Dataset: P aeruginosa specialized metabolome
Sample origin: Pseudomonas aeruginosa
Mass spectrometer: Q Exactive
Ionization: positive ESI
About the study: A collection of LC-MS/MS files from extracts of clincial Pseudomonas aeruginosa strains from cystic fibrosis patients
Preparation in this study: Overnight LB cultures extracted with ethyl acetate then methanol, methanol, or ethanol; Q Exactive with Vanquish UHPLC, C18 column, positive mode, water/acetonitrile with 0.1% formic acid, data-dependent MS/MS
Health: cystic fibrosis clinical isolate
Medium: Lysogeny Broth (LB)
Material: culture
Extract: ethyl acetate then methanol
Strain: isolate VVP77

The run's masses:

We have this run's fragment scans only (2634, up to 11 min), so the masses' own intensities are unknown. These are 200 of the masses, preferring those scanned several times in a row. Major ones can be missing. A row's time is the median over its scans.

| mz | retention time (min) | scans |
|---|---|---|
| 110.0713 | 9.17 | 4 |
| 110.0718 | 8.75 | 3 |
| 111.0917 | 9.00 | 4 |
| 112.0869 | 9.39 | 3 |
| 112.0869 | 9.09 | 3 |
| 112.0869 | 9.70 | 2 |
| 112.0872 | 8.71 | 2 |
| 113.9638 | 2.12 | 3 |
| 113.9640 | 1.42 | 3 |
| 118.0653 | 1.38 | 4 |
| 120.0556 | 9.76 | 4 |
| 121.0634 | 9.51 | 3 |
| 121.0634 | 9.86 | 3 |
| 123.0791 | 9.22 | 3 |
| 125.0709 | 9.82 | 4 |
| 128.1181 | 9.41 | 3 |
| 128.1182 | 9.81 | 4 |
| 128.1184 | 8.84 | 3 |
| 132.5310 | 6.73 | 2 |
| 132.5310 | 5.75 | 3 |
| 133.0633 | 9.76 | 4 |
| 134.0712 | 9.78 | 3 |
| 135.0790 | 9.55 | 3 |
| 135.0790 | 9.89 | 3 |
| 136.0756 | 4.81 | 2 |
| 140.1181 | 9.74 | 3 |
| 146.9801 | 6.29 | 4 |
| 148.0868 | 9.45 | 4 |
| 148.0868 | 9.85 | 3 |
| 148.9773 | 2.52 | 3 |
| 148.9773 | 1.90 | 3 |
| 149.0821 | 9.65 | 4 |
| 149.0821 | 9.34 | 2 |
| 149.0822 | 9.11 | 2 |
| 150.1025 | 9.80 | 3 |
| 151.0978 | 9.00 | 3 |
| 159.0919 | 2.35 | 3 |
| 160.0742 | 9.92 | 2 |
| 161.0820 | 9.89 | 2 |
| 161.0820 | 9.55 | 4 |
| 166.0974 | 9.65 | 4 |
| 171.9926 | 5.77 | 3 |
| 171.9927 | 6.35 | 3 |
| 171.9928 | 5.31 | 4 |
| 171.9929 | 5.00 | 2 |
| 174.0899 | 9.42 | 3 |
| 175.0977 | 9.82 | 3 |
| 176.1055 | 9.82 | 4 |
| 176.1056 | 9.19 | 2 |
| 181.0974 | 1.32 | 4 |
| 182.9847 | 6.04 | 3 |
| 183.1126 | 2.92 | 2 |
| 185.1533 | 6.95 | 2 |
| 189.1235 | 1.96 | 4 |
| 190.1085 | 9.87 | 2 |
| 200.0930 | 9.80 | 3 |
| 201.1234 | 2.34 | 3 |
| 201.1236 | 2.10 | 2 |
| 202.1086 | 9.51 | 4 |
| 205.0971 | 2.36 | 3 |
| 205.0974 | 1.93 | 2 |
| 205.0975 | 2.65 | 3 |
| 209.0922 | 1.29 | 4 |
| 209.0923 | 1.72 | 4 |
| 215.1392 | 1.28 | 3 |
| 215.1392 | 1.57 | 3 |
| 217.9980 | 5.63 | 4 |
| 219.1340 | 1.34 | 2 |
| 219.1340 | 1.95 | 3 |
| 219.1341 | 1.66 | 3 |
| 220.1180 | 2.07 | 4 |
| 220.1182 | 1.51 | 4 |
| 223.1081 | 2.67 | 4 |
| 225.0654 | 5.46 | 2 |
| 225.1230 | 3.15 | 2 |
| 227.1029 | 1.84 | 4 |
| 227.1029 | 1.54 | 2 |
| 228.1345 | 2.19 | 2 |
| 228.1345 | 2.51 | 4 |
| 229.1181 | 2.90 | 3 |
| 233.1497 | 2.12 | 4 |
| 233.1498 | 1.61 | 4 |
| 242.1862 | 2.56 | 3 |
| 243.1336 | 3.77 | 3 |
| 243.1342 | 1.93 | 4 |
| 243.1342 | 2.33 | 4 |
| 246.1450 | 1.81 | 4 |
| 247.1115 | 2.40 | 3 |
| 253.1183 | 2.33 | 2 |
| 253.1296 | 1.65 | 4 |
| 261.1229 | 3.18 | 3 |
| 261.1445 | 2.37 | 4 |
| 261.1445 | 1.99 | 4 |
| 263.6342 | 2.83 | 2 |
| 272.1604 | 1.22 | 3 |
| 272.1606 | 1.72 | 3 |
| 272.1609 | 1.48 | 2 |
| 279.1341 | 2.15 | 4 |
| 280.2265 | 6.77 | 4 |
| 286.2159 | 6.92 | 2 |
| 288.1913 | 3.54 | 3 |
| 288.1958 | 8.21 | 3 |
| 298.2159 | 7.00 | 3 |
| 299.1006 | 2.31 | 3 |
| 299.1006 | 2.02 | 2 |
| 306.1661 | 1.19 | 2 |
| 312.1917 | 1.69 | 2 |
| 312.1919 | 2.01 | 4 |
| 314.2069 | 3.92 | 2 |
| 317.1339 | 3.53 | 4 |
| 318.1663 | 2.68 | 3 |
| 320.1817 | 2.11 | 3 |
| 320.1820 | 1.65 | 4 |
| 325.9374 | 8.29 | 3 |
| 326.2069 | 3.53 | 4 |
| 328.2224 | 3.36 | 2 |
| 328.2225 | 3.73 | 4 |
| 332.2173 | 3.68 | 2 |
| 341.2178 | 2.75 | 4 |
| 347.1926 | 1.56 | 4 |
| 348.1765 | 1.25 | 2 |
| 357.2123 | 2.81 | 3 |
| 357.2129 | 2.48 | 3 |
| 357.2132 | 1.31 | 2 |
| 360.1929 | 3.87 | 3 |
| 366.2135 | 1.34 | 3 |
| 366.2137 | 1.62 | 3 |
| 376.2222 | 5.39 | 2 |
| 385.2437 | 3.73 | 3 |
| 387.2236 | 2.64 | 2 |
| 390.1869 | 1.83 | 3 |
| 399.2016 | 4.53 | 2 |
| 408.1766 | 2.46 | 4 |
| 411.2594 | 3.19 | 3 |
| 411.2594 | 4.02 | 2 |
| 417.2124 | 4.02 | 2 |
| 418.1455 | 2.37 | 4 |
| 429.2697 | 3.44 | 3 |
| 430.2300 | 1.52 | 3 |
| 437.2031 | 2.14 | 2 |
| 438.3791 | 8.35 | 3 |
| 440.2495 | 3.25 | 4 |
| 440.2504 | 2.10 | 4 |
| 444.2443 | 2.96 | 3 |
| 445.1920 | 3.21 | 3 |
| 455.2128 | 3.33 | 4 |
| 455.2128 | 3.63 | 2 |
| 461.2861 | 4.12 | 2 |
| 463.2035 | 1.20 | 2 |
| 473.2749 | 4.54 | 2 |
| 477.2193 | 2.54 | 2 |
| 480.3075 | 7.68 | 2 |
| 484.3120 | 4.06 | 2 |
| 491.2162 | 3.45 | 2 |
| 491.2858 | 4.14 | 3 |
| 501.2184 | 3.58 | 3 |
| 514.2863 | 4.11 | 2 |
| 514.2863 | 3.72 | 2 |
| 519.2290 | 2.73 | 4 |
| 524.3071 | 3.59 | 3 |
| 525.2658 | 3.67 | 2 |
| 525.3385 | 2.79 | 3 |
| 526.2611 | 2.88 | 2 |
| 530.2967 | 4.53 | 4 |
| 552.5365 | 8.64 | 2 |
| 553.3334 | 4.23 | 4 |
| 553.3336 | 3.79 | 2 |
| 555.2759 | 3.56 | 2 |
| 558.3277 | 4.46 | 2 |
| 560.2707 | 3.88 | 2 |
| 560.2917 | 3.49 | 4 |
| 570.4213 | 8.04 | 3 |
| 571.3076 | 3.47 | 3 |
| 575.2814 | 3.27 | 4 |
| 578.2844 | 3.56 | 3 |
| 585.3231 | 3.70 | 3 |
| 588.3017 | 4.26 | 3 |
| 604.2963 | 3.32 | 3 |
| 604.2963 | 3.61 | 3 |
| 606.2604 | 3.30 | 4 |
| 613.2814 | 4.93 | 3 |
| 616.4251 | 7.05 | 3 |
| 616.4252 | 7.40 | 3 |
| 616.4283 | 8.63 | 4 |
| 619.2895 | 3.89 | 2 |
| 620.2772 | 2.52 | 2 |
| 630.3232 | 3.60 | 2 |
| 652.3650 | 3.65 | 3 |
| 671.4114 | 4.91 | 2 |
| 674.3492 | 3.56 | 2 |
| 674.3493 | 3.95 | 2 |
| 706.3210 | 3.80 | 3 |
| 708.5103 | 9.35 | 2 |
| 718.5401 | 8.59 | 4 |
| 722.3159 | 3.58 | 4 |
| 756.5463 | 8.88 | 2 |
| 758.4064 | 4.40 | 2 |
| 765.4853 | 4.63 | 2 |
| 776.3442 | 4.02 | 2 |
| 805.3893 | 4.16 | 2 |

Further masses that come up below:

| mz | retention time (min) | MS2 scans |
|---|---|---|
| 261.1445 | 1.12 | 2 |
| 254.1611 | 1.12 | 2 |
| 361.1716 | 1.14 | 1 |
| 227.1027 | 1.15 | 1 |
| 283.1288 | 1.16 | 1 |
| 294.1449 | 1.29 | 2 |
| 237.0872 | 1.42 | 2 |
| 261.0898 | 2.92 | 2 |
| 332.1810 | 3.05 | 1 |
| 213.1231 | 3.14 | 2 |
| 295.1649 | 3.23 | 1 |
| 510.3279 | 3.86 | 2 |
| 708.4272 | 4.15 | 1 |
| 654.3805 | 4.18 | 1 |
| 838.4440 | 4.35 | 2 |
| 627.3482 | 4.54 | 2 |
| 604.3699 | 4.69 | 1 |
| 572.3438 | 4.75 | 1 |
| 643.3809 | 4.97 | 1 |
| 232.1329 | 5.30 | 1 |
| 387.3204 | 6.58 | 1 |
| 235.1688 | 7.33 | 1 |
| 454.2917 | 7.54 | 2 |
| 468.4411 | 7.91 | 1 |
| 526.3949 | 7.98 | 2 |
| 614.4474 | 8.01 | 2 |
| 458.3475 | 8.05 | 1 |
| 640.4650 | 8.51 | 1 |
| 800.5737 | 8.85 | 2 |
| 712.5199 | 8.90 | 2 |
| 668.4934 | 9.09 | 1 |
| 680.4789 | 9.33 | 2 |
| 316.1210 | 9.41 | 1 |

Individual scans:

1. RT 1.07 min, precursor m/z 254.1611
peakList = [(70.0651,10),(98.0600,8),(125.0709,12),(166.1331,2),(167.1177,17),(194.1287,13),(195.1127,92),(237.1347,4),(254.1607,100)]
[M+H]+ of C11H19N5O2; a weak lead is Verpacamide A, NC(N)=NCCCC1NC(=O)C2CCCN2C1=O or something close to it. (p = 0.60). Likely class: Carboxylic acids and derivatives.
Peak assignments:
  70.0651 C4H8N+
  98.0600 C5H8NO+
  125.0709 C6H9N2O+
  167.1177 C9H15N2O+
  194.1287 C10H16N3O+
  195.1127 C10H15N2O2+
  254.1607 precursor

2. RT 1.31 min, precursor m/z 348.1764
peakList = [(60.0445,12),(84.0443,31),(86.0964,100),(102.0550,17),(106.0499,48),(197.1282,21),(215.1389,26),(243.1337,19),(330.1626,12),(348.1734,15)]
[M+H]+ of C14H25N3O7; a weak lead is Glu-Leu-Ser, CC(C)CC(NC(=O)C(N)CCC(=O)O)C(=O)NC(CO)C(=O)O or something close to it. (p = 0.51). Likely class: Polypeptides.
Peak assignments:
  60.0445 C2H6NO+
  84.0443 C4H6NO+
  86.0964 C5H12N+
  102.0550 C4H8NO2+
  106.0499 C3H8NO3+
  197.1282 C10H17N2O2+
  215.1389 C10H19N2O3+
  243.1337 C11H19N2O4+
  348.1734 precursor
Possible structures for C14H25N3O7 [M+H]+ (probability):
  Glu-Leu-Ser, CC(C)CC(NC(=O)C(N)CCC(=O)O)C(=O)NC(CO)C(=O)O 0.05
  Leu-Glu-Ser, CC(C)CC(N)C(=O)NC(CCC(=O)O)C(=O)NC(CO)C(=O)O 0.04
  Ile-Glu-Ser, CCC(C)C(N)C(=O)NC(CCC(=O)O)C(=O)NC(CO)C(=O)O 0.04
  not listed 0.87

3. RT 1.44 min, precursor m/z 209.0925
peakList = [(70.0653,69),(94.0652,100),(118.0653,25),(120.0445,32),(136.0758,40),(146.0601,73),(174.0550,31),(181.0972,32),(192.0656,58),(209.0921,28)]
C10H12N2O3, seen as [M+H]+. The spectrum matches Kynurenine, Nc1ccccc1C(=O)CC(N)C(=O)O (MSI level 2). A positional isomer or stereoisomer could give the same spectrum. Compound class: Organooxygen compounds.
Peak assignments:
  94.0652 C6H8N+ (piece *c1ccccc1N)
  118.0653 C8H8N+
  120.0445 C7H6NO+ (piece *C(=O)c1ccccc1N)
  136.0758 C8H10NO+ (piece *CC(=O)c1ccccc1N)
  146.0601 C9H8NO+
  174.0550 C10H8NO2+
  192.0656 C10H10NO3+
  209.0921 precursor

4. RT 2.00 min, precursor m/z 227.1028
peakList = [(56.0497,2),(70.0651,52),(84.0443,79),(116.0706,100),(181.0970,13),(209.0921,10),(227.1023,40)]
[M+H]+ of PyroGlu-Pro (C10H14N2O4); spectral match. O=C1CCC(C(=O)N2CCCC2C(=O)O)N1 Isomers are not excluded. (Organic acids and derivatives / Carboxylic acids and derivatives).
Peak assignments:
  56.0497 C3H6N+
  70.0651 C4H8N+ pyrrolinium (proline/pyrrolidine immonium)
  84.0443 C4H6NO+ (piece *C1CCC(=O)N1)
  116.0706 C5H10NO2+
  181.0970 C9H13N2O2+
  209.0921 C10H13N2O3+
  227.1023 precursor

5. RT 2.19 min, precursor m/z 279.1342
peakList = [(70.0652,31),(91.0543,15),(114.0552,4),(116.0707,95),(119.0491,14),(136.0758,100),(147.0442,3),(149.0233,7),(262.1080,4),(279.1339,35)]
[M+H]+, C14H18N2O4, NC(Cc1ccc(O)cc1)C(=O)N1CCCC1C(=O)O, tyrosyl-proline [level 2]. Compound class: Organic acids and derivatives > Carboxylic acids and derivatives.
Peak assignments:
  70.0652 C4H8N+ pyrrolinium (proline/pyrrolidine immonium)
  91.0543 C7H7+ benzyl/tropylium
  114.0552 C5H8NO2+ (piece *N1CCCC1C(=O)O)
  116.0707 C5H10NO2+ (piece *N1CCCC1C(=O)O)
  119.0491 C8H7O+
  136.0758 C8H10NO+ tyrosine immonium
  147.0442 C9H7O2+
  262.1080 C14H16NO4+
  279.1339 precursor

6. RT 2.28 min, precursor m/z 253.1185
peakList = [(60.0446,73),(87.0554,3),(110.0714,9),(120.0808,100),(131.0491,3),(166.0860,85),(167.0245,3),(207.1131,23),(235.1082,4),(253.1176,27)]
Level 3: C12H16N2O4 | [M+H]+ | Ser-phe or isomer | NC(CO)C(=O)NC(Cc1ccccc1)C(=O)O. Belongs to Carboxylic acids and derivatives.
Peak assignments:
  60.0446 C2H6NO+
  87.0554 C3H7N2O+
  120.0808 C8H10N+
  131.0491 C9H7O+
  166.0860 C9H12NO2+
  207.1131 C11H15N2O2+
  235.1082 C12H15N2O3+
  253.1176 precursor

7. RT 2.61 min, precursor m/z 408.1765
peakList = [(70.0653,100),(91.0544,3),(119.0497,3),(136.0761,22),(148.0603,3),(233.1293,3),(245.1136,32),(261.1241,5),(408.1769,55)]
Likely Tyr-Pro-Glu, NC(Cc1ccc(O)cc1)C(=O)N1CCCC1C(=O)NC(CCC(=O)O)C(=O)O or a close isomer (C19H25N3O7, [M+H]+). (p = 0.77). Likely class: Polypeptides.
Peak assignments:
  70.0653 C4H8N+
  136.0761 C8H10NO+
  245.1136 C10H17N2O5+
  261.1241 C14H17N2O3+
  408.1769 precursor

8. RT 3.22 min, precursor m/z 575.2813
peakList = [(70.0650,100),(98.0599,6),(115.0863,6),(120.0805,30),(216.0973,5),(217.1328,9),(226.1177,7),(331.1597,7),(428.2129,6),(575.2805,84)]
Likely NC(=O)CCC(NC(=O)C1CCCN1C(=O)C1CCCN1C(=O)C(N)Cc1ccccc1)C(=O)NC(CO)C(=O)O or a close isomer (C27H38N6O8, [M+H]+). (p = 0.73). Likely class: Polypeptides.
Peak assignments:
  70.0650 C4H8N+
  98.0599 C5H8NO+
  115.0863 C5H11N2O+
  120.0805 C8H10N+
  216.0973 C8H14N3O4+
  217.1328 C13H17N2O+
  226.1177 C10H16N3O3+
  331.1597 C13H23N4O6+
  428.2129 C18H30N5O7+
  575.2805 precursor

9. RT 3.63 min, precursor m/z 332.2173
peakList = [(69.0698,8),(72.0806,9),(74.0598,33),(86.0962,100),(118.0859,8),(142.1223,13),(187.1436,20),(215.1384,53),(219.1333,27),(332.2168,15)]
[M+H]+ of C15H29N3O5; a weak lead is Ile-Thr-Val, CCC(C)C(N)C(=O)NC(C(=O)NC(C(=O)O)C(C)C)C(C)O or something close to it. (p = 0.52). Likely class: Polypeptides.
Peak assignments:
  69.0698 C5H9+
  72.0806 C4H10N+
  74.0598 C3H8NO+
  86.0962 C5H12N+
  118.0859 C5H12NO2+
  142.1223 C8H16NO+
  187.1436 C9H19N2O2+
  215.1384 C10H19N2O3+
  219.1333 C9H19N2O4+
  332.2168 precursor
Possible structures for C15H29N3O5 [M+H]+ (probability):
  Ile-Thr-Val, CCC(C)C(N)C(=O)NC(C(=O)NC(C(=O)O)C(C)C)C(C)O 0.41
  Leu-Thr-Val, CC(C)CC(N)C(=O)NC(C(=O)NC(C(=O)O)C(C)C)C(C)O 0.07
  not listed 0.52

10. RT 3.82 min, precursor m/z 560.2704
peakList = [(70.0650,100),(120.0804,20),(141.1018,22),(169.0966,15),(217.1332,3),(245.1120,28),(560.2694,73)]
Likely CC(N)C(=O)N1CCCC1C(=O)NC(Cc1ccccc1)C(=O)N1CCCC1C(=O)NC(CCC(=O)O)C(=O)O or a close isomer (C27H37N5O8, [M+H]+). (p = 0.77). Likely class: Polypeptides.
Peak assignments:
  70.0650 C4H8N+
  120.0804 C8H10N+
  141.1018 C7H13N2O+
  169.0966 C8H13N2O2+
  245.1120 C10H17N2O5+
  560.2694 precursor

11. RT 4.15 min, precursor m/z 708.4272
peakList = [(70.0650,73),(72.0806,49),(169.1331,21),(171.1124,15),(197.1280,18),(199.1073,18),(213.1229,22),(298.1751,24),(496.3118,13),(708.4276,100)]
[M+H]+ of C34H57N7O9; a weak lead is CC(C)C(NC(=O)C(NC(=O)C1CCCN1C(=O)C(N)C(C)O)C(C)C)C(=O)NC(C(=O)N1CCCC1C(=O)N1CCCC1C(=O)O)C(C)C or something close to it. (p = 0.54). Likely class: Polypeptides.
Peak assignments:
  70.0650 C4H8N+
  72.0806 C4H10N+
  169.1331 C9H17N2O+
  171.1124 C8H15N2O2+
  197.1280 C10H17N2O2+
  199.1073 C9H15N2O3+
  213.1229 C10H17N2O3+
  496.3118 C24H42N5O6+
  708.4276 precursor

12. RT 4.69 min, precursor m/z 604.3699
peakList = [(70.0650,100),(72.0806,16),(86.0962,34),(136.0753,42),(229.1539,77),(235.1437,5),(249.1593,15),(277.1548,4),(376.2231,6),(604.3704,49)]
[M+H]+ of C31H49N5O7; a weak lead is CCC(C)C(NC(=O)C(N)Cc1ccc(O)cc1)C(=O)NC(C(=O)N1CCCC1C(=O)NC(CC(C)C)C(=O)O)C(C)C or something close to it. (p = 0.52). Likely class: Polypeptides.
Peak assignments:
  70.0650 C4H8N+
  72.0806 C4H10N+
  86.0962 C5H12N+
  136.0753 C8H10NO+
  229.1539 C11H21N2O3+
  235.1437 C13H19N2O2+
  249.1593 C14H21N2O2+
  277.1548 C15H21N2O3+
  376.2231 C20H30N3O4+
  604.3704 precursor
Possible structures for C31H49N5O7 [M+H]+ (probability):
  CCC(C)C(NC(=O)C(N)Cc1ccc(O)cc1)C(=O)NC(C(=O)N1CCCC1C(=O)NC(CC(C)C)C(=O)O)C(C)C 0.10
  not listed 0.90

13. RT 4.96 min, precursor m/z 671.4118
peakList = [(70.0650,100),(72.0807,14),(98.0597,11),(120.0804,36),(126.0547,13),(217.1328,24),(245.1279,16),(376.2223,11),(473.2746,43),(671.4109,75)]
[M+H]+ of C35H54N6O7; a weak lead is CC(C)CC(NC(=O)C(Cc1ccccc1)NC(=O)C1CCCN1C(=O)C1CCCN1C(=O)C(NC(=O)C(N)C(C)C)C(C)C)C(=O)O or something close to it. (p = 0.61). Likely class: Polypeptides.
Peak assignments:
  70.0650 C4H8N+
  72.0807 C4H10N+
  98.0597 C5H8NO+
  120.0804 C8H10N+
  126.0547 C6H8NO2+
  217.1328 C13H17N2O+
  245.1279 C14H17N2O2+
  376.2223 C20H30N3O4+
  473.2746 C25H37N4O5+
  671.4109 precursor

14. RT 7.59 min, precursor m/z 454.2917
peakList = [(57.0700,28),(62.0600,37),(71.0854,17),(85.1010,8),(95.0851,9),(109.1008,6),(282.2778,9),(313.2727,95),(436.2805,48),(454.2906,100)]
Level 3: LPE 16:0 | C21H44NO7P | [M+H]+.
Peak assignments:
  57.0700 C4H9+
  62.0600 C2H8NO+
  71.0854 C5H11+
  85.1010 C6H13+
  95.0851 C7H11+
  109.1008 C8H13+
  282.2778 C18H36NO+
  313.2727 C19H37O3+
  436.2805 C21H43NO6P+
  454.2906 precursor

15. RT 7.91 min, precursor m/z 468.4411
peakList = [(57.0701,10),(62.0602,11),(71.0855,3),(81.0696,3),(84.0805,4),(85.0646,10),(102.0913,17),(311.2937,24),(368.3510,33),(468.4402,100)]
Likely CCCCCCCCCCCCCCCCCC(=O)OCCN1C(C)(C)CC(O)CC1(C)C or a close isomer (C29H57NO3, [M+H]+). (p = 0.71). Likely class: Fatty Acyls.
Peak assignments:
  57.0701 C4H9+
  62.0602 C2H8NO+
  71.0855 C5H11+
  81.0696 C6H9+
  84.0805 C5H10N+
  85.0646 C5H9O+
  102.0913 C5H12NO+
  311.2937 C20H39O2+
  368.3510 C23H46NO2+
  468.4402 precursor

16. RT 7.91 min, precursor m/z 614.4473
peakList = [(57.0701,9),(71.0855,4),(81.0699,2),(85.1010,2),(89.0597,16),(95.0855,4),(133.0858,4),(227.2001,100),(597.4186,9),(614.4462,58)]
Likely CCCCCCCCCCCC(=O)OCCOCCOCCOCCOCCOCCOCCOCCOCCO or a close isomer (C30H60O11, [M+NH4]+). (p = 0.72). Likely class: Fatty Acyls.
Peak assignments:
  57.0701 C4H9+
  71.0855 C5H11+
  89.0597 C4H9O2+
  227.2001 C14H27O2+
  597.4186 C30H61O11+
  614.4462 precursor

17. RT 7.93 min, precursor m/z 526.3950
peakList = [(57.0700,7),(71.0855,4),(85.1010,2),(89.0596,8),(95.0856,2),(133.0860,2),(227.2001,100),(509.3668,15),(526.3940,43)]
Likely CCCCCCCCCCCC(=O)OCCOCCOCCOCCOCCOCCOCCO or a close isomer (C26H52O9, [M+NH4]+). (p = 0.75). Likely class: Fatty Acyls.
Peak assignments:
  57.0700 C4H9+
  89.0596 C4H9O2+
  227.2001 C14H27O2+
  509.3668 C26H53O9+
  526.3940 precursor

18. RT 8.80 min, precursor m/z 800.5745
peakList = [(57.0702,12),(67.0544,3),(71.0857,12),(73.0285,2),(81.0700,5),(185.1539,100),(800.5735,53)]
Tentatively CCCCCCCCC(=O)OCCOCCOCCOCCOCCOCCOCCOCCOCCOCCOCCOC(=O)CCCCCCCC (C40H78O14, [M+NH4]+). (p = 0.54). Likely class: Glycerolipids.
Peak assignments:
  57.0702 C4H9+
  71.0857 C5H11+
  81.0700 C6H9+
  185.1539 C11H21O2+
  800.5735 precursor
Possible structures for C40H78O14 [M+NH4]+ (probability):
  CCCCCCCCC(=O)OCCOCCOCCOCCOCCOCCOCCOCCOCCOCCOCCOC(=O)CCCCCCCC 0.54
  not listed 0.46

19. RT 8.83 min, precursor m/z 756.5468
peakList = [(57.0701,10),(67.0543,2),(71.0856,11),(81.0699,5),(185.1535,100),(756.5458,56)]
Likely CCCCCCCCC(=O)OCCOCCOCCOCCOCCOCCOCCOCCOCCOCCOC(=O)CCCCCCCC (C38H74O13, [M+NH4]+). (p = 0.72). Likely class: Glycerolipids.
Peak assignments:
  57.0701 C4H9+ (piece *CCCC)
  71.0856 C5H11+ (piece *CCCCC)
  81.0699 C6H9+
  185.1535 C11H21O2+ (piece *CCOC(=O)CCCCCCCC)
  756.5458 precursor
Possible structures for C38H74O13 [M+NH4]+ (probability):
  CCCCCCCCC(=O)OCCOCCOCCOCCOCCOCCOCCOCCOCCOCCOC(=O)CCCCCCCC 0.72
  not listed 0.28

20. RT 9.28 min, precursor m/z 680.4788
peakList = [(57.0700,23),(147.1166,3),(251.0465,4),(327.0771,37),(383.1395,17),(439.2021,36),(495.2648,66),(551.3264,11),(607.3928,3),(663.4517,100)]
Likely Tris(2,4-di-tert-butylphenyl)phosphate, CC(C)(C)c1ccc(OP(=O)(Oc2ccc(C(C)(C)C)cc2C(C)(C)C)Oc2ccc(C(C)(C)C)cc2C(C)(C)C)c(C(C)(C)C)c1 (C42H63O4P, [M+NH4]+). (p = 0.73). Likely class: Organic phosphoric acids and derivatives.
Peak assignments:
  57.0700 C4H9+ (piece *C(C)(C)C)
  251.0465 C12H12O4P+
  327.0771 C18H16O4P+
  383.1395 C22H24O4P+
  439.2021 C26H32O4P+
  495.2648 C30H40O4P+
  551.3264 C34H48O4P+
  663.4517 C42H64O4P+
Possible structures for C42H63O4P [M+NH4]+ (probability):
  Tris(2,4-di-tert-butylphenyl)phosphate, CC(C)(C)c1ccc(OP(=O)(Oc2ccc(C(C)(C)C)cc2C(C)(C)C)Oc2ccc(C(C)(C)C)cc2C(C)(C)C)c(C(C)(C)C)c1 0.73
  not listed 0.27

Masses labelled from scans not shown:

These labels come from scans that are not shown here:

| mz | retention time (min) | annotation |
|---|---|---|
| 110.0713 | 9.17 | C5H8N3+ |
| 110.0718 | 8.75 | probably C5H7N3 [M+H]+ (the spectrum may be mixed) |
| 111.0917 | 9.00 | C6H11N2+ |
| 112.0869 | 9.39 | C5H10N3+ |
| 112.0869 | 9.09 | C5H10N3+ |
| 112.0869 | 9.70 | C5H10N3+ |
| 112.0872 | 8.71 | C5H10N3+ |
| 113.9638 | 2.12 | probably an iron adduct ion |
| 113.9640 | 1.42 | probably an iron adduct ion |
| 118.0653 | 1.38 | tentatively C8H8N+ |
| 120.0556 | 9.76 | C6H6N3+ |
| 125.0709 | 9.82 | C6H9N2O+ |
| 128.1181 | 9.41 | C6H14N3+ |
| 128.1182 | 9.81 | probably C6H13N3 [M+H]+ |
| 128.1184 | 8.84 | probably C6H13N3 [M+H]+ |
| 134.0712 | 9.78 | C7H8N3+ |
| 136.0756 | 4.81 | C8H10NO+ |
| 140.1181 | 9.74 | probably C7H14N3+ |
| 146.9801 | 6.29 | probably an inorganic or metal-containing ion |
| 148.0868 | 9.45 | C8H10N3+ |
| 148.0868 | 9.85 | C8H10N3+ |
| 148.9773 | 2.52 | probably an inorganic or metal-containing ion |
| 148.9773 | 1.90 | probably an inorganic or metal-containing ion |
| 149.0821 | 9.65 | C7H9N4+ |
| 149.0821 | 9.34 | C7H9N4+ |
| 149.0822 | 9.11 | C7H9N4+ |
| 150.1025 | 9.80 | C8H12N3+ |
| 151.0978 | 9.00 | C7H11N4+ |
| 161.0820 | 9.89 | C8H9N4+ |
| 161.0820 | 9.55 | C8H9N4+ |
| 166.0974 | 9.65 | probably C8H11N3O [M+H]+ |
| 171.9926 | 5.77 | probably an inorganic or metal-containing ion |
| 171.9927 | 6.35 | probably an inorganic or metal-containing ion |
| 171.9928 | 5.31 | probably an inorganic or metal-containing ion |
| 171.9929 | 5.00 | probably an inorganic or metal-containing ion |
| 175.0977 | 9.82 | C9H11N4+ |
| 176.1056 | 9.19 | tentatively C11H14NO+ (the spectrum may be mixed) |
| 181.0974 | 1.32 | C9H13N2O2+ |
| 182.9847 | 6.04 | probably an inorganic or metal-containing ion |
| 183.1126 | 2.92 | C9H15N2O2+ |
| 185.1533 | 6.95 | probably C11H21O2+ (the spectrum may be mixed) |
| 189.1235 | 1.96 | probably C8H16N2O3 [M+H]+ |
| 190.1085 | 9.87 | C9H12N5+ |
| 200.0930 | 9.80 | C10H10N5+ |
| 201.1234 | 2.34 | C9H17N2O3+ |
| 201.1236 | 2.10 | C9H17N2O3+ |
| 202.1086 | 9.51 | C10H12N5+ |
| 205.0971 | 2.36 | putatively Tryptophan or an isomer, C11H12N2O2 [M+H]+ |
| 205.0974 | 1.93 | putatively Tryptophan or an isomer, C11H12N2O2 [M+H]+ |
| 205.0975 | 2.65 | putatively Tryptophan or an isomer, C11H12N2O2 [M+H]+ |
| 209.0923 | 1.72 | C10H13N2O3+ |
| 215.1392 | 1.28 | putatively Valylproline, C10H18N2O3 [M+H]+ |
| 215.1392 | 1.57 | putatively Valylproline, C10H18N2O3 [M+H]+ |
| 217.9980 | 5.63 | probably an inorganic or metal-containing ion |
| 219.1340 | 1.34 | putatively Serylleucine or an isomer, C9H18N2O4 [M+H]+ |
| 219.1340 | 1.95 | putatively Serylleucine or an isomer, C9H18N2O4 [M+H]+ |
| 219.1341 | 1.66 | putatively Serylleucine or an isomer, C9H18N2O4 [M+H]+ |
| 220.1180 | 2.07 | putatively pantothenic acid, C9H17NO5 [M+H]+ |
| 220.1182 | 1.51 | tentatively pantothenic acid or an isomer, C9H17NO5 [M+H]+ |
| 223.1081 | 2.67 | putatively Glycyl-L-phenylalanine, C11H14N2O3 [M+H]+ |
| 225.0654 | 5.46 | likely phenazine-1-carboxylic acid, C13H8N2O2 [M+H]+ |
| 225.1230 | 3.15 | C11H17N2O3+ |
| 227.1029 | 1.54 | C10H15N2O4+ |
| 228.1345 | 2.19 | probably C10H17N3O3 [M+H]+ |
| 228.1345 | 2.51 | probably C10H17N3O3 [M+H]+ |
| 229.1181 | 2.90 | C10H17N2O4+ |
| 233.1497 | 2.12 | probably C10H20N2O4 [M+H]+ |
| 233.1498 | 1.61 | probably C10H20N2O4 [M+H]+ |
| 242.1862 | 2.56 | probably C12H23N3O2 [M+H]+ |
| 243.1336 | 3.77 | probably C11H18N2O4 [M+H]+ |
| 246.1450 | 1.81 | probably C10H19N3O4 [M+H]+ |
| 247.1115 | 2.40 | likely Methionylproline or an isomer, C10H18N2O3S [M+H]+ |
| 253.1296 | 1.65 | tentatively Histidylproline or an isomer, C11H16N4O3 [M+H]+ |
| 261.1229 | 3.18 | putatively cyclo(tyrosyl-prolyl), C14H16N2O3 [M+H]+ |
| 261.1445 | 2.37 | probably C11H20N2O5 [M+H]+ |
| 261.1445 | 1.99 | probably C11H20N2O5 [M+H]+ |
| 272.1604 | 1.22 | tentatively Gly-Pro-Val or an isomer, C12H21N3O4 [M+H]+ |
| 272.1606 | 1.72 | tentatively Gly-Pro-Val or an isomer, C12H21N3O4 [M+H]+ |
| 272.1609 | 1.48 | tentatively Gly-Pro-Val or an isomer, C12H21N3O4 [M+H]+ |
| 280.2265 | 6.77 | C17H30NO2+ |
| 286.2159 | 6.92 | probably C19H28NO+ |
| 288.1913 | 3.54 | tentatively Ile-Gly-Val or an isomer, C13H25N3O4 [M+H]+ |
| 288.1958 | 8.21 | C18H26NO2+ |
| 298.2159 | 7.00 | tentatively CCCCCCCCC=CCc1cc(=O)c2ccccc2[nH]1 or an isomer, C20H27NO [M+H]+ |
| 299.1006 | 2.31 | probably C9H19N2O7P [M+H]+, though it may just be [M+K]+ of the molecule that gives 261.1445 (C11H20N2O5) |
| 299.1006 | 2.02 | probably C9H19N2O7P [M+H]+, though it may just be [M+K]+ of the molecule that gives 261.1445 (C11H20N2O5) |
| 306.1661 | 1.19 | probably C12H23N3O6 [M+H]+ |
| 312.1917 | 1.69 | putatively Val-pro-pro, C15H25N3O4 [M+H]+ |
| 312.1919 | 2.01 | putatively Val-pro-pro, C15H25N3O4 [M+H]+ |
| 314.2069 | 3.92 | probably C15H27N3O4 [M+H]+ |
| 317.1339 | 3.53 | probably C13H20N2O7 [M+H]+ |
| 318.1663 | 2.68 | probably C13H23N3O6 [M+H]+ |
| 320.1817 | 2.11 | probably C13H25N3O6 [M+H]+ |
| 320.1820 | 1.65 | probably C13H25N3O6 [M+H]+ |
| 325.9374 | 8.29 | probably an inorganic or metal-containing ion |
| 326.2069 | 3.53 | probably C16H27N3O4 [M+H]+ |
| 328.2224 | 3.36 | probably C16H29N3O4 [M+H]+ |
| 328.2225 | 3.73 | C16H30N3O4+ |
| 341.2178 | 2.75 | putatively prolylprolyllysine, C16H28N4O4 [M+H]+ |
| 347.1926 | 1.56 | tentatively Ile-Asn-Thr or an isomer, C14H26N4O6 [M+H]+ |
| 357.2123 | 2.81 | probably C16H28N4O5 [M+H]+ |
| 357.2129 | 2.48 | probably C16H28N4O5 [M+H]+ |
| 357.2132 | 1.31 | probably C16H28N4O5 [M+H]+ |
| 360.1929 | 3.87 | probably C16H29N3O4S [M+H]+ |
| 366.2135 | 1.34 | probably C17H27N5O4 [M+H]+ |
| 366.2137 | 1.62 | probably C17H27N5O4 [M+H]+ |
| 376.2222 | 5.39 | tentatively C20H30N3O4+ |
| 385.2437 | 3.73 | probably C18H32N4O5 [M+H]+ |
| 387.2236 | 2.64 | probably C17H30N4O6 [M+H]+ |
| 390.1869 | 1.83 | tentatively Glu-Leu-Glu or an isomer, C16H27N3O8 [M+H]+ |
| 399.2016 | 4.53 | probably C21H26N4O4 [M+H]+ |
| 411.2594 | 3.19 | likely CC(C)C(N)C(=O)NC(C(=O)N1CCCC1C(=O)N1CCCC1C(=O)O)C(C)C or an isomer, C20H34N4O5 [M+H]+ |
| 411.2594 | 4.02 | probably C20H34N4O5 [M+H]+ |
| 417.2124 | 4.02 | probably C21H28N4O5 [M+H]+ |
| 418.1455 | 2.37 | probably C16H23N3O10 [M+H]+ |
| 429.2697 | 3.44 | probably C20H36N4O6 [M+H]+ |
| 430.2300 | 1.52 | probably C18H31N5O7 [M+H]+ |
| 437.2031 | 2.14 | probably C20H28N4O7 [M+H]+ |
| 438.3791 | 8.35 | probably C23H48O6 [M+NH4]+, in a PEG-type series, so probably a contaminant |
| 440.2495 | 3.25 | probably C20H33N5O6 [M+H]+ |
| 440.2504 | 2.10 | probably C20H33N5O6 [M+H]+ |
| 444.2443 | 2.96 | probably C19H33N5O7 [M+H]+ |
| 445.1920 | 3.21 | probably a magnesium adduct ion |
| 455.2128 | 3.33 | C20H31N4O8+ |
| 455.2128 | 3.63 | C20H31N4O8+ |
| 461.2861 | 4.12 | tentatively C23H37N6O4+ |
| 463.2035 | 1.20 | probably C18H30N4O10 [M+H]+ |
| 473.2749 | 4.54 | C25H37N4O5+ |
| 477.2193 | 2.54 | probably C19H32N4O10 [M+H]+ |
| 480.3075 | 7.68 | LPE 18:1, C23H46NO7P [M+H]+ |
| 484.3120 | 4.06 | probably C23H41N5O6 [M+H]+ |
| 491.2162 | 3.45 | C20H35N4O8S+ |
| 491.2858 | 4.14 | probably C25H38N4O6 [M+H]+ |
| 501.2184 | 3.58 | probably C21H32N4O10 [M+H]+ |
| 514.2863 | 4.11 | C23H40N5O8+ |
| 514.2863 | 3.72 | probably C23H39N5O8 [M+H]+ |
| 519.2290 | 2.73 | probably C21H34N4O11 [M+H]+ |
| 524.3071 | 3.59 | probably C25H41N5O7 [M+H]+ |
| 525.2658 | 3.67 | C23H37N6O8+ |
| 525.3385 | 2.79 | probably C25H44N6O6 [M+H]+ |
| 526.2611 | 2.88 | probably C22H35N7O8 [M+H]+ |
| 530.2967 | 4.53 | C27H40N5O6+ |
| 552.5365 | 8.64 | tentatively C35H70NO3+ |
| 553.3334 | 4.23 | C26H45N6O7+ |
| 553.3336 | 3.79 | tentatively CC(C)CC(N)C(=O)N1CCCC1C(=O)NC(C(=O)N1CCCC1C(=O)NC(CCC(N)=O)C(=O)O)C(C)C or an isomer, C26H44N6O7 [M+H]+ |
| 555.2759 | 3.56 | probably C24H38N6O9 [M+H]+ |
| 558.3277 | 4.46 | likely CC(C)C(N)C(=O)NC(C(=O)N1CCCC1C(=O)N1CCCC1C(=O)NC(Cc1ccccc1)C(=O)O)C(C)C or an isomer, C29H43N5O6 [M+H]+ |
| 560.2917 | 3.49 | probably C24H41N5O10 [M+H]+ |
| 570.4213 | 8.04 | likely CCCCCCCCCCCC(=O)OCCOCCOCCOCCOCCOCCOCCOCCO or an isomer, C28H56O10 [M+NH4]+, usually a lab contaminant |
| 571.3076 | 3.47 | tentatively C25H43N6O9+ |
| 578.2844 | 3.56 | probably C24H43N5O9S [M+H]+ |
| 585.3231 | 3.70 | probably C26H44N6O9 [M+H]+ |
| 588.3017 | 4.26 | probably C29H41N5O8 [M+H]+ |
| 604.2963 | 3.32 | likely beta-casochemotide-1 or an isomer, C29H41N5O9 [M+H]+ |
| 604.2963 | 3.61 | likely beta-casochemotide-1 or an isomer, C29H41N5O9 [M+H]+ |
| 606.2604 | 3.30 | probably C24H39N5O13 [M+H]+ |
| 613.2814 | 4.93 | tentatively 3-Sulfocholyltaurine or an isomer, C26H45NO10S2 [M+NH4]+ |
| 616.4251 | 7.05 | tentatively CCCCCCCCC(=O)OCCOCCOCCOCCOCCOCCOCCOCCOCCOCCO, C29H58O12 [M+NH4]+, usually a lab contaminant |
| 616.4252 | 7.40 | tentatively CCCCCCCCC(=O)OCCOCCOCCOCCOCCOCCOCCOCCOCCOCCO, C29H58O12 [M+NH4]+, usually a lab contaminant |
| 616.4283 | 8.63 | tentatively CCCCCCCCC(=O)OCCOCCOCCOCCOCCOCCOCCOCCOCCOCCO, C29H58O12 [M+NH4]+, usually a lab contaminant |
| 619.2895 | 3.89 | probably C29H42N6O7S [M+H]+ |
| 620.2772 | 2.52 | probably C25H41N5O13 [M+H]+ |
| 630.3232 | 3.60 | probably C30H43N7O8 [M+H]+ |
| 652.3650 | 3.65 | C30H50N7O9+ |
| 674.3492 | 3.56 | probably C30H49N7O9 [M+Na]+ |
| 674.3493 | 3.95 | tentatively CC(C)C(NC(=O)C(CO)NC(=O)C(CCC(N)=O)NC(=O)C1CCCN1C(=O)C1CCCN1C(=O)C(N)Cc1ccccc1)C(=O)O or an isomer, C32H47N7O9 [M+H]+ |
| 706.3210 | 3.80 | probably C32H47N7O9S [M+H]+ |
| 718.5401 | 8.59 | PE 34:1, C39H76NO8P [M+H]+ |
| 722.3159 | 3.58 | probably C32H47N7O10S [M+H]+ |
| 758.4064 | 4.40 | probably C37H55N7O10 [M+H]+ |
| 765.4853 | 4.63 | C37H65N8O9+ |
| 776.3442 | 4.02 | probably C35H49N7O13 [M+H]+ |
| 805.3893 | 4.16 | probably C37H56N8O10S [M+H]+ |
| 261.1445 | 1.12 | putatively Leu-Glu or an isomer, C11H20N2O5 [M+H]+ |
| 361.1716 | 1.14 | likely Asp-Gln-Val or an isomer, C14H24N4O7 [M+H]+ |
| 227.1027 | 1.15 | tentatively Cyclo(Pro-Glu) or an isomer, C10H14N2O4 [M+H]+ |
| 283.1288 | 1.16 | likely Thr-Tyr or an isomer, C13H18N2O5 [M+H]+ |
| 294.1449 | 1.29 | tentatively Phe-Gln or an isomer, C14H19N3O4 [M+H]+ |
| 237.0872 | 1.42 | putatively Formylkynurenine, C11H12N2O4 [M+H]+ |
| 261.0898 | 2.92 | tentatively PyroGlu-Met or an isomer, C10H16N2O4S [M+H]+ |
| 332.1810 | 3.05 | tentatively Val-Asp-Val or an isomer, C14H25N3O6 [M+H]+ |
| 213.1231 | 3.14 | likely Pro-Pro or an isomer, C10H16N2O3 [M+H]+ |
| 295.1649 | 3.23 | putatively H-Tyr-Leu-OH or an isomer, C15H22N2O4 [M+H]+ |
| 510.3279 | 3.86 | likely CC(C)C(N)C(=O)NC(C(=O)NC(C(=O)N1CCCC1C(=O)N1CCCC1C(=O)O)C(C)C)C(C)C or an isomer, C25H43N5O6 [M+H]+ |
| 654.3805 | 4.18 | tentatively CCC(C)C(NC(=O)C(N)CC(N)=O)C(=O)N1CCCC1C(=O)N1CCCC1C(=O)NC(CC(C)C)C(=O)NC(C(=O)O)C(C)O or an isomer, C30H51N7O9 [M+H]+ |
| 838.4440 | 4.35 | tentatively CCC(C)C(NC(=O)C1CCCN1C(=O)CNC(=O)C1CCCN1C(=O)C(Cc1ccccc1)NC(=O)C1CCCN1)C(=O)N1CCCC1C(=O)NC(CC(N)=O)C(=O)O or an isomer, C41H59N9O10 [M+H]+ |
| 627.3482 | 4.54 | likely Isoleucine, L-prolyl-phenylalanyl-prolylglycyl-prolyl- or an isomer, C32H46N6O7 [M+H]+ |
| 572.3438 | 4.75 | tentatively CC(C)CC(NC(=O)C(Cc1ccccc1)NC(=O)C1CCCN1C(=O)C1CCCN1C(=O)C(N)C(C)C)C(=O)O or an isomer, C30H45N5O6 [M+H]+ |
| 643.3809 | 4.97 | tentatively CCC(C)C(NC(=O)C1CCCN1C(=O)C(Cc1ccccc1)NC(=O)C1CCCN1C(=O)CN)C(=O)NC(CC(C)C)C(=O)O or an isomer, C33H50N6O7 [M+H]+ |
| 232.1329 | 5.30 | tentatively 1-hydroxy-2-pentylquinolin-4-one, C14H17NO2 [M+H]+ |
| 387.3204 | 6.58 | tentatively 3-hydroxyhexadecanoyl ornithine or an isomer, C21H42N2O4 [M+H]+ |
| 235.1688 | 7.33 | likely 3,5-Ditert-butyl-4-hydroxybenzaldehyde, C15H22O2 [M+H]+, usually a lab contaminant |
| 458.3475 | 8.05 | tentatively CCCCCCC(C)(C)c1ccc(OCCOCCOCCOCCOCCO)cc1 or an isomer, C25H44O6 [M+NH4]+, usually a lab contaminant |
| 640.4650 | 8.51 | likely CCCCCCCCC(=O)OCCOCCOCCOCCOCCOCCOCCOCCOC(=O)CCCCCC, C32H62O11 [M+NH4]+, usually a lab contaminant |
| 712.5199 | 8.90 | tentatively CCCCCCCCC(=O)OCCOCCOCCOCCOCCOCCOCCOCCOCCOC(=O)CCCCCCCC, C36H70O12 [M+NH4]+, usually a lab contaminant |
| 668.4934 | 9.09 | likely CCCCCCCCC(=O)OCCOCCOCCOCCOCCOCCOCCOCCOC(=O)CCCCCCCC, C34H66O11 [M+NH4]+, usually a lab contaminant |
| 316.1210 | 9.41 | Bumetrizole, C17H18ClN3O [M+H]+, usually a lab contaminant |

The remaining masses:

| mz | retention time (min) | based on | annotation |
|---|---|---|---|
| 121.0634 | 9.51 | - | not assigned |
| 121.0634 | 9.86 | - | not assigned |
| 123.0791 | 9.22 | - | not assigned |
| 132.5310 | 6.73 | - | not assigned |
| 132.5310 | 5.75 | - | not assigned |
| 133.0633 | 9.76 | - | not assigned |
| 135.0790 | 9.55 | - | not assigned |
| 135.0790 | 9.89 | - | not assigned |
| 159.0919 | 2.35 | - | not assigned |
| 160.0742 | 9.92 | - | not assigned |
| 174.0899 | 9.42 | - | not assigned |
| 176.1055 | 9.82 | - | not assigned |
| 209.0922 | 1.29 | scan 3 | putatively Kynurenine, C10H12N2O3 [M+H]+ |
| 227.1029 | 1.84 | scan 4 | putatively PyroGlu-Pro, C10H14N2O4 [M+H]+ |
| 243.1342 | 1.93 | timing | probably [M+H-H2O]+ of the molecule that gives 261.1445 (C11H20N2O5) |
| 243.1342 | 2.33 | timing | probably [M+H-H2O]+ of the molecule that gives 261.1445 (C11H20N2O5) |
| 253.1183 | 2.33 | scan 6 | tentatively Ser-phe or an isomer, C12H16N2O4 [M+H]+ |
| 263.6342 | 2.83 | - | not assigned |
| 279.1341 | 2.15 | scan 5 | putatively tyrosyl-proline, C14H18N2O4 [M+H]+ |
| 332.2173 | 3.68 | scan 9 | tentatively Ile-Thr-Val or an isomer, C15H29N3O5 [M+H]+ |
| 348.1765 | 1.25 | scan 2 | tentatively Glu-Leu-Ser or an isomer, C14H25N3O7 [M+H]+ |
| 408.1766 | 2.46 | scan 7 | likely Tyr-Pro-Glu or an isomer, C19H25N3O7 [M+H]+ |
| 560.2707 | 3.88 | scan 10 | likely CC(N)C(=O)N1CCCC1C(=O)NC(Cc1ccccc1)C(=O)N1CCCC1C(=O)NC(CCC(=O)O)C(=O)O or an isomer, C27H37N5O8 [M+H]+ |
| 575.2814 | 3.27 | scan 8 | likely NC(=O)CCC(NC(=O)C1CCCN1C(=O)C1CCCN1C(=O)C(N)Cc1ccccc1)C(=O)NC(CO)C(=O)O or an isomer, C27H38N6O8 [M+H]+ |
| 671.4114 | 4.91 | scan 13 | tentatively CC(C)CC(NC(=O)C(Cc1ccccc1)NC(=O)C1CCCN1C(=O)C1CCCN1C(=O)C(NC(=O)C(N)C(C)C)C(C)C)C(=O)O or an isomer, C35H54N6O7 [M+H]+ |
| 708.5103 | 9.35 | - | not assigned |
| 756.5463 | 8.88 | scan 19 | likely CCCCCCCCC(=O)OCCOCCOCCOCCOCCOCCOCCOCCOCCOCCOC(=O)CCCCCCCC, C38H74O13 [M+NH4]+, usually a lab contaminant |
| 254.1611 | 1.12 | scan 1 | tentatively Verpacamide A or an isomer, C11H19N5O2 [M+H]+ |
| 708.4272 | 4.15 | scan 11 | tentatively CC(C)C(NC(=O)C(NC(=O)C1CCCN1C(=O)C(N)C(C)O)C(C)C)C(=O)NC(C(=O)N1CCCC1C(=O)N1CCCC1C(=O)O)C(C)C or an isomer, C34H57N7O9 [M+H]+ |
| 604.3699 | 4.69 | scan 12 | tentatively CCC(C)C(NC(=O)C(N)Cc1ccc(O)cc1)C(=O)NC(C(=O)N1CCCC1C(=O)NC(CC(C)C)C(=O)O)C(C)C or an isomer, C31H49N5O7 [M+H]+ |
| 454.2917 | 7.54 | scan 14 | LPE 16:0, C21H44NO7P [M+H]+ |
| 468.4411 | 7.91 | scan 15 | likely CCCCCCCCCCCCCCCCCC(=O)OCCN1C(C)(C)CC(O)CC1(C)C or an isomer, C29H57NO3 [M+H]+, usually a lab contaminant |
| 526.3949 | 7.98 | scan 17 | likely CCCCCCCCCCCC(=O)OCCOCCOCCOCCOCCOCCOCCO or an isomer, C26H52O9 [M+NH4]+, usually a lab contaminant |
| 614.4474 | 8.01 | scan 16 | likely CCCCCCCCCCCC(=O)OCCOCCOCCOCCOCCOCCOCCOCCOCCO or an isomer, C30H60O11 [M+NH4]+, usually a lab contaminant |
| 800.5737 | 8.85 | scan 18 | tentatively CCCCCCCCC(=O)OCCOCCOCCOCCOCCOCCOCCOCCOCCOCCOCCOC(=O)CCCCCCCC, C40H78O14 [M+NH4]+, usually a lab contaminant |
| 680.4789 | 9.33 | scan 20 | likely Tris(2,4-di-tert-butylphenyl)phosphate, C42H63O4P [M+NH4]+, usually a lab contaminant |

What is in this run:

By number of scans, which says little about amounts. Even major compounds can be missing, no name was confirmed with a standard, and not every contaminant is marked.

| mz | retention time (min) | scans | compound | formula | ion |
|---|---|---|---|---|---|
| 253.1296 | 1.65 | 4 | tentatively Histidylproline or an isomer | C11H16N4O3 | [M+H]+ |
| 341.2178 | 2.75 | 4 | putatively prolylprolyllysine | C16H28N4O4 | [M+H]+ |
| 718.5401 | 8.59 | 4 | PE 34:1 | C39H76NO8P | [M+H]+ |
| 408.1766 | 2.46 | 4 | likely Tyr-Pro-Glu or an isomer | C19H25N3O7 | [M+H]+ |
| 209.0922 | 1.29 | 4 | putatively Kynurenine | C10H12N2O3 | [M+H]+ |
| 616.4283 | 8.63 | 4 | tentatively CCCCCCCCC(=O)OCCOCCOCCOCCOCCOCCOCCOCCOCCOCCO, usually a lab contaminant | C29H58O12 | [M+NH4]+ |
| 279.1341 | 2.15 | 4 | putatively tyrosyl-proline | C14H18N2O4 | [M+H]+ |
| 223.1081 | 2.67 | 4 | putatively Glycyl-L-phenylalanine | C11H14N2O3 | [M+H]+ |
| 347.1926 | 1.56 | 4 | tentatively Ile-Asn-Thr or an isomer | C14H26N4O6 | [M+H]+ |
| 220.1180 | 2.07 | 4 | putatively pantothenic acid | C9H17NO5 | [M+H]+ |
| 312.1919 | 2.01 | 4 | putatively Val-pro-pro | C15H25N3O4 | [M+H]+ |
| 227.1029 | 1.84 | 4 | putatively PyroGlu-Pro | C10H14N2O4 | [M+H]+ |
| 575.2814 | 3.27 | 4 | likely NC(=O)CCC(NC(=O)C1CCCN1C(=O)C1CCCN1C(=O)C(N)Cc1ccccc1)C(=O)NC(CO)C(=O)O or an isomer | C27H38N6O8 | [M+H]+ |
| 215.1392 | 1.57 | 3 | putatively Valylproline | C10H18N2O3 | [M+H]+ |
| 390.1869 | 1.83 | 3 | tentatively Glu-Leu-Glu or an isomer | C16H27N3O8 | [M+H]+ |
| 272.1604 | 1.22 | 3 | tentatively Gly-Pro-Val or an isomer | C12H21N3O4 | [M+H]+ |
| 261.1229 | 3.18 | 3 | putatively cyclo(tyrosyl-prolyl) | C14H16N2O3 | [M+H]+ |
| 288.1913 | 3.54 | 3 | tentatively Ile-Gly-Val or an isomer | C13H25N3O4 | [M+H]+ |
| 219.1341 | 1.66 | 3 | putatively Serylleucine or an isomer | C9H18N2O4 | [M+H]+ |
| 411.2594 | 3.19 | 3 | likely CC(C)C(N)C(=O)NC(C(=O)N1CCCC1C(=O)N1CCCC1C(=O)O)C(C)C or an isomer | C20H34N4O5 | [M+H]+ |
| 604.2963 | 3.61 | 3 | likely beta-casochemotide-1 or an isomer | C29H41N5O9 | [M+H]+ |
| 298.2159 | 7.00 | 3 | tentatively CCCCCCCCC=CCc1cc(=O)c2ccccc2[nH]1 or an isomer | C20H27NO | [M+H]+ |
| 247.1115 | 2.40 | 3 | likely Methionylproline or an isomer | C10H18N2O3S | [M+H]+ |
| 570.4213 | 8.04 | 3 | likely CCCCCCCCCCCC(=O)OCCOCCOCCOCCOCCOCCOCCOCCO or an isomer, usually a lab contaminant | C28H56O10 | [M+NH4]+ |
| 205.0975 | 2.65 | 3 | putatively Tryptophan or an isomer | C11H12N2O2 | [M+H]+ |
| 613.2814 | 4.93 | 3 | tentatively 3-Sulfocholyltaurine or an isomer | C26H45NO10S2 | [M+NH4]+ |
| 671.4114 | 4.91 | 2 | tentatively CC(C)CC(NC(=O)C(Cc1ccccc1)NC(=O)C1CCCN1C(=O)C1CCCN1C(=O)C(NC(=O)C(N)C(C)C)C(C)C)C(=O)O or an isomer | C35H54N6O7 | [M+H]+ |
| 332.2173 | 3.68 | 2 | tentatively Ile-Thr-Val or an isomer | C15H29N3O5 | [M+H]+ |
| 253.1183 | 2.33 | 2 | tentatively Ser-phe or an isomer | C12H16N2O4 | [M+H]+ |
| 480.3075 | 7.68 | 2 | LPE 18:1 | C23H46NO7P | [M+H]+ |
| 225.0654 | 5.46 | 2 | likely phenazine-1-carboxylic acid | C13H8N2O2 | [M+H]+ |
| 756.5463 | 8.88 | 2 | likely CCCCCCCCC(=O)OCCOCCOCCOCCOCCOCCOCCOCCOCCOCCOC(=O)CCCCCCCC, usually a lab contaminant | C38H74O13 | [M+NH4]+ |
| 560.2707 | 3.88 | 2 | likely CC(N)C(=O)N1CCCC1C(=O)NC(Cc1ccccc1)C(=O)N1CCCC1C(=O)NC(CCC(=O)O)C(=O)O or an isomer | C27H37N5O8 | [M+H]+ |
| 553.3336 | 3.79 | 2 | tentatively CC(C)CC(N)C(=O)N1CCCC1C(=O)NC(C(=O)N1CCCC1C(=O)NC(CCC(N)=O)C(=O)O)C(C)C or an isomer | C26H44N6O7 | [M+H]+ |
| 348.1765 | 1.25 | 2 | tentatively Glu-Leu-Ser or an isomer | C14H25N3O7 | [M+H]+ |
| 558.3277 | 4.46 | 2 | likely CC(C)C(N)C(=O)NC(C(=O)N1CCCC1C(=O)N1CCCC1C(=O)NC(Cc1ccccc1)C(=O)O)C(C)C or an isomer | C29H43N5O6 | [M+H]+ |
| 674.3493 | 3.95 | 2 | tentatively CC(C)C(NC(=O)C(CO)NC(=O)C(CCC(N)=O)NC(=O)C1CCCN1C(=O)C1CCCN1C(=O)C(N)Cc1ccccc1)C(=O)O or an isomer | C32H47N7O9 | [M+H]+ |
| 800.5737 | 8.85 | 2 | tentatively CCCCCCCCC(=O)OCCOCCOCCOCCOCCOCCOCCOCCOCCOCCOCCOC(=O)CCCCCCCC, usually a lab contaminant | C40H78O14 | [M+NH4]+ |
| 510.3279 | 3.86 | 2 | likely CC(C)C(N)C(=O)NC(C(=O)NC(C(=O)N1CCCC1C(=O)N1CCCC1C(=O)O)C(C)C)C(C)C or an isomer | C25H43N5O6 | [M+H]+ |
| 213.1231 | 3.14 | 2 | likely Pro-Pro or an isomer | C10H16N2O3 | [M+H]+ |
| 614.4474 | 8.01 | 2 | likely CCCCCCCCCCCC(=O)OCCOCCOCCOCCOCCOCCOCCOCCOCCO or an isomer, usually a lab contaminant | C30H60O11 | [M+NH4]+ |
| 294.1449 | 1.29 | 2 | tentatively Phe-Gln or an isomer | C14H19N3O4 | [M+H]+ |
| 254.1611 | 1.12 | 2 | tentatively Verpacamide A or an isomer | C11H19N5O2 | [M+H]+ |
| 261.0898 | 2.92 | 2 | tentatively PyroGlu-Met or an isomer | C10H16N2O4S | [M+H]+ |
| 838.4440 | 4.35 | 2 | tentatively CCC(C)C(NC(=O)C1CCCN1C(=O)CNC(=O)C1CCCN1C(=O)C(Cc1ccccc1)NC(=O)C1CCCN1)C(=O)N1CCCC1C(=O)NC(CC(N)=O)C(=O)O or an isomer | C41H59N9O10 | [M+H]+ |
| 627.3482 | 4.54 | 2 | likely Isoleucine, L-prolyl-phenylalanyl-prolylglycyl-prolyl- or an isomer | C32H46N6O7 | [M+H]+ |
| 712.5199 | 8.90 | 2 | tentatively CCCCCCCCC(=O)OCCOCCOCCOCCOCCOCCOCCOCCOCCOC(=O)CCCCCCCC, usually a lab contaminant | C36H70O12 | [M+NH4]+ |
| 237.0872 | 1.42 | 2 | putatively Formylkynurenine | C11H12N2O4 | [M+H]+ |
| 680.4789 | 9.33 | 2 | likely Tris(2,4-di-tert-butylphenyl)phosphate, usually a lab contaminant | C42H63O4P | [M+NH4]+ |
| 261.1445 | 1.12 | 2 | putatively Leu-Glu or an isomer | C11H20N2O5 | [M+H]+ |
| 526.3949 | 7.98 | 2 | likely CCCCCCCCCCCC(=O)OCCOCCOCCOCCOCCOCCOCCO or an isomer, usually a lab contaminant | C26H52O9 | [M+NH4]+ |
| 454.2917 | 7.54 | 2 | LPE 16:0 | C21H44NO7P | [M+H]+ |
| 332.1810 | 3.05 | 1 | tentatively Val-Asp-Val or an isomer | C14H25N3O6 | [M+H]+ |
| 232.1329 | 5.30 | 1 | tentatively 1-hydroxy-2-pentylquinolin-4-one | C14H17NO2 | [M+H]+ |
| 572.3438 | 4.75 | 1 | tentatively CC(C)CC(NC(=O)C(Cc1ccccc1)NC(=O)C1CCCN1C(=O)C1CCCN1C(=O)C(N)C(C)C)C(=O)O or an isomer | C30H45N5O6 | [M+H]+ |
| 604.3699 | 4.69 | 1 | tentatively CCC(C)C(NC(=O)C(N)Cc1ccc(O)cc1)C(=O)NC(C(=O)N1CCCC1C(=O)NC(CC(C)C)C(=O)O)C(C)C or an isomer | C31H49N5O7 | [M+H]+ |
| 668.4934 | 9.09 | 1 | likely CCCCCCCCC(=O)OCCOCCOCCOCCOCCOCCOCCOCCOC(=O)CCCCCCCC, usually a lab contaminant | C34H66O11 | [M+NH4]+ |
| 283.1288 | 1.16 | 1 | likely Thr-Tyr or an isomer | C13H18N2O5 | [M+H]+ |
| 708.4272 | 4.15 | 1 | tentatively CC(C)C(NC(=O)C(NC(=O)C1CCCN1C(=O)C(N)C(C)O)C(C)C)C(=O)NC(C(=O)N1CCCC1C(=O)N1CCCC1C(=O)O)C(C)C or an isomer | C34H57N7O9 | [M+H]+ |
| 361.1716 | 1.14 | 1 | likely Asp-Gln-Val or an isomer | C14H24N4O7 | [M+H]+ |
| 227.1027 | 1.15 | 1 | tentatively Cyclo(Pro-Glu) or an isomer | C10H14N2O4 | [M+H]+ |
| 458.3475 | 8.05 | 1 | tentatively CCCCCCC(C)(C)c1ccc(OCCOCCOCCOCCOCCO)cc1 or an isomer, usually a lab contaminant | C25H44O6 | [M+NH4]+ |
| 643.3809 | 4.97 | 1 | tentatively CCC(C)C(NC(=O)C1CCCN1C(=O)C(Cc1ccccc1)NC(=O)C1CCCN1C(=O)CN)C(=O)NC(CC(C)C)C(=O)O or an isomer | C33H50N6O7 | [M+H]+ |
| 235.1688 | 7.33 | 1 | likely 3,5-Ditert-butyl-4-hydroxybenzaldehyde, usually a lab contaminant | C15H22O2 | [M+H]+ |
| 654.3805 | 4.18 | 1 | tentatively CCC(C)C(NC(=O)C(N)CC(N)=O)C(=O)N1CCCC1C(=O)N1CCCC1C(=O)NC(CC(C)C)C(=O)NC(C(=O)O)C(C)O or an isomer | C30H51N7O9 | [M+H]+ |
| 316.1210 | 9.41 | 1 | Bumetrizole, usually a lab contaminant | C17H18ClN3O | [M+H]+ |
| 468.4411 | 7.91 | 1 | likely CCCCCCCCCCCCCCCCCC(=O)OCCN1C(C)(C)CC(O)CC1(C)C or an isomer, usually a lab contaminant | C29H57NO3 | [M+H]+ |
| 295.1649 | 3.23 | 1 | putatively H-Tyr-Leu-OH or an isomer | C15H22N2O4 | [M+H]+ |
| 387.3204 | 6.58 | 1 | tentatively 3-hydroxyhexadecanoyl ornithine or an isomer | C21H42N2O4 | [M+H]+ |
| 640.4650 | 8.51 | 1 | likely CCCCCCCCC(=O)OCCOCCOCCOCCOCCOCCOCCOCCOC(=O)CCCCCC, usually a lab contaminant | C32H62O11 | [M+NH4]+ |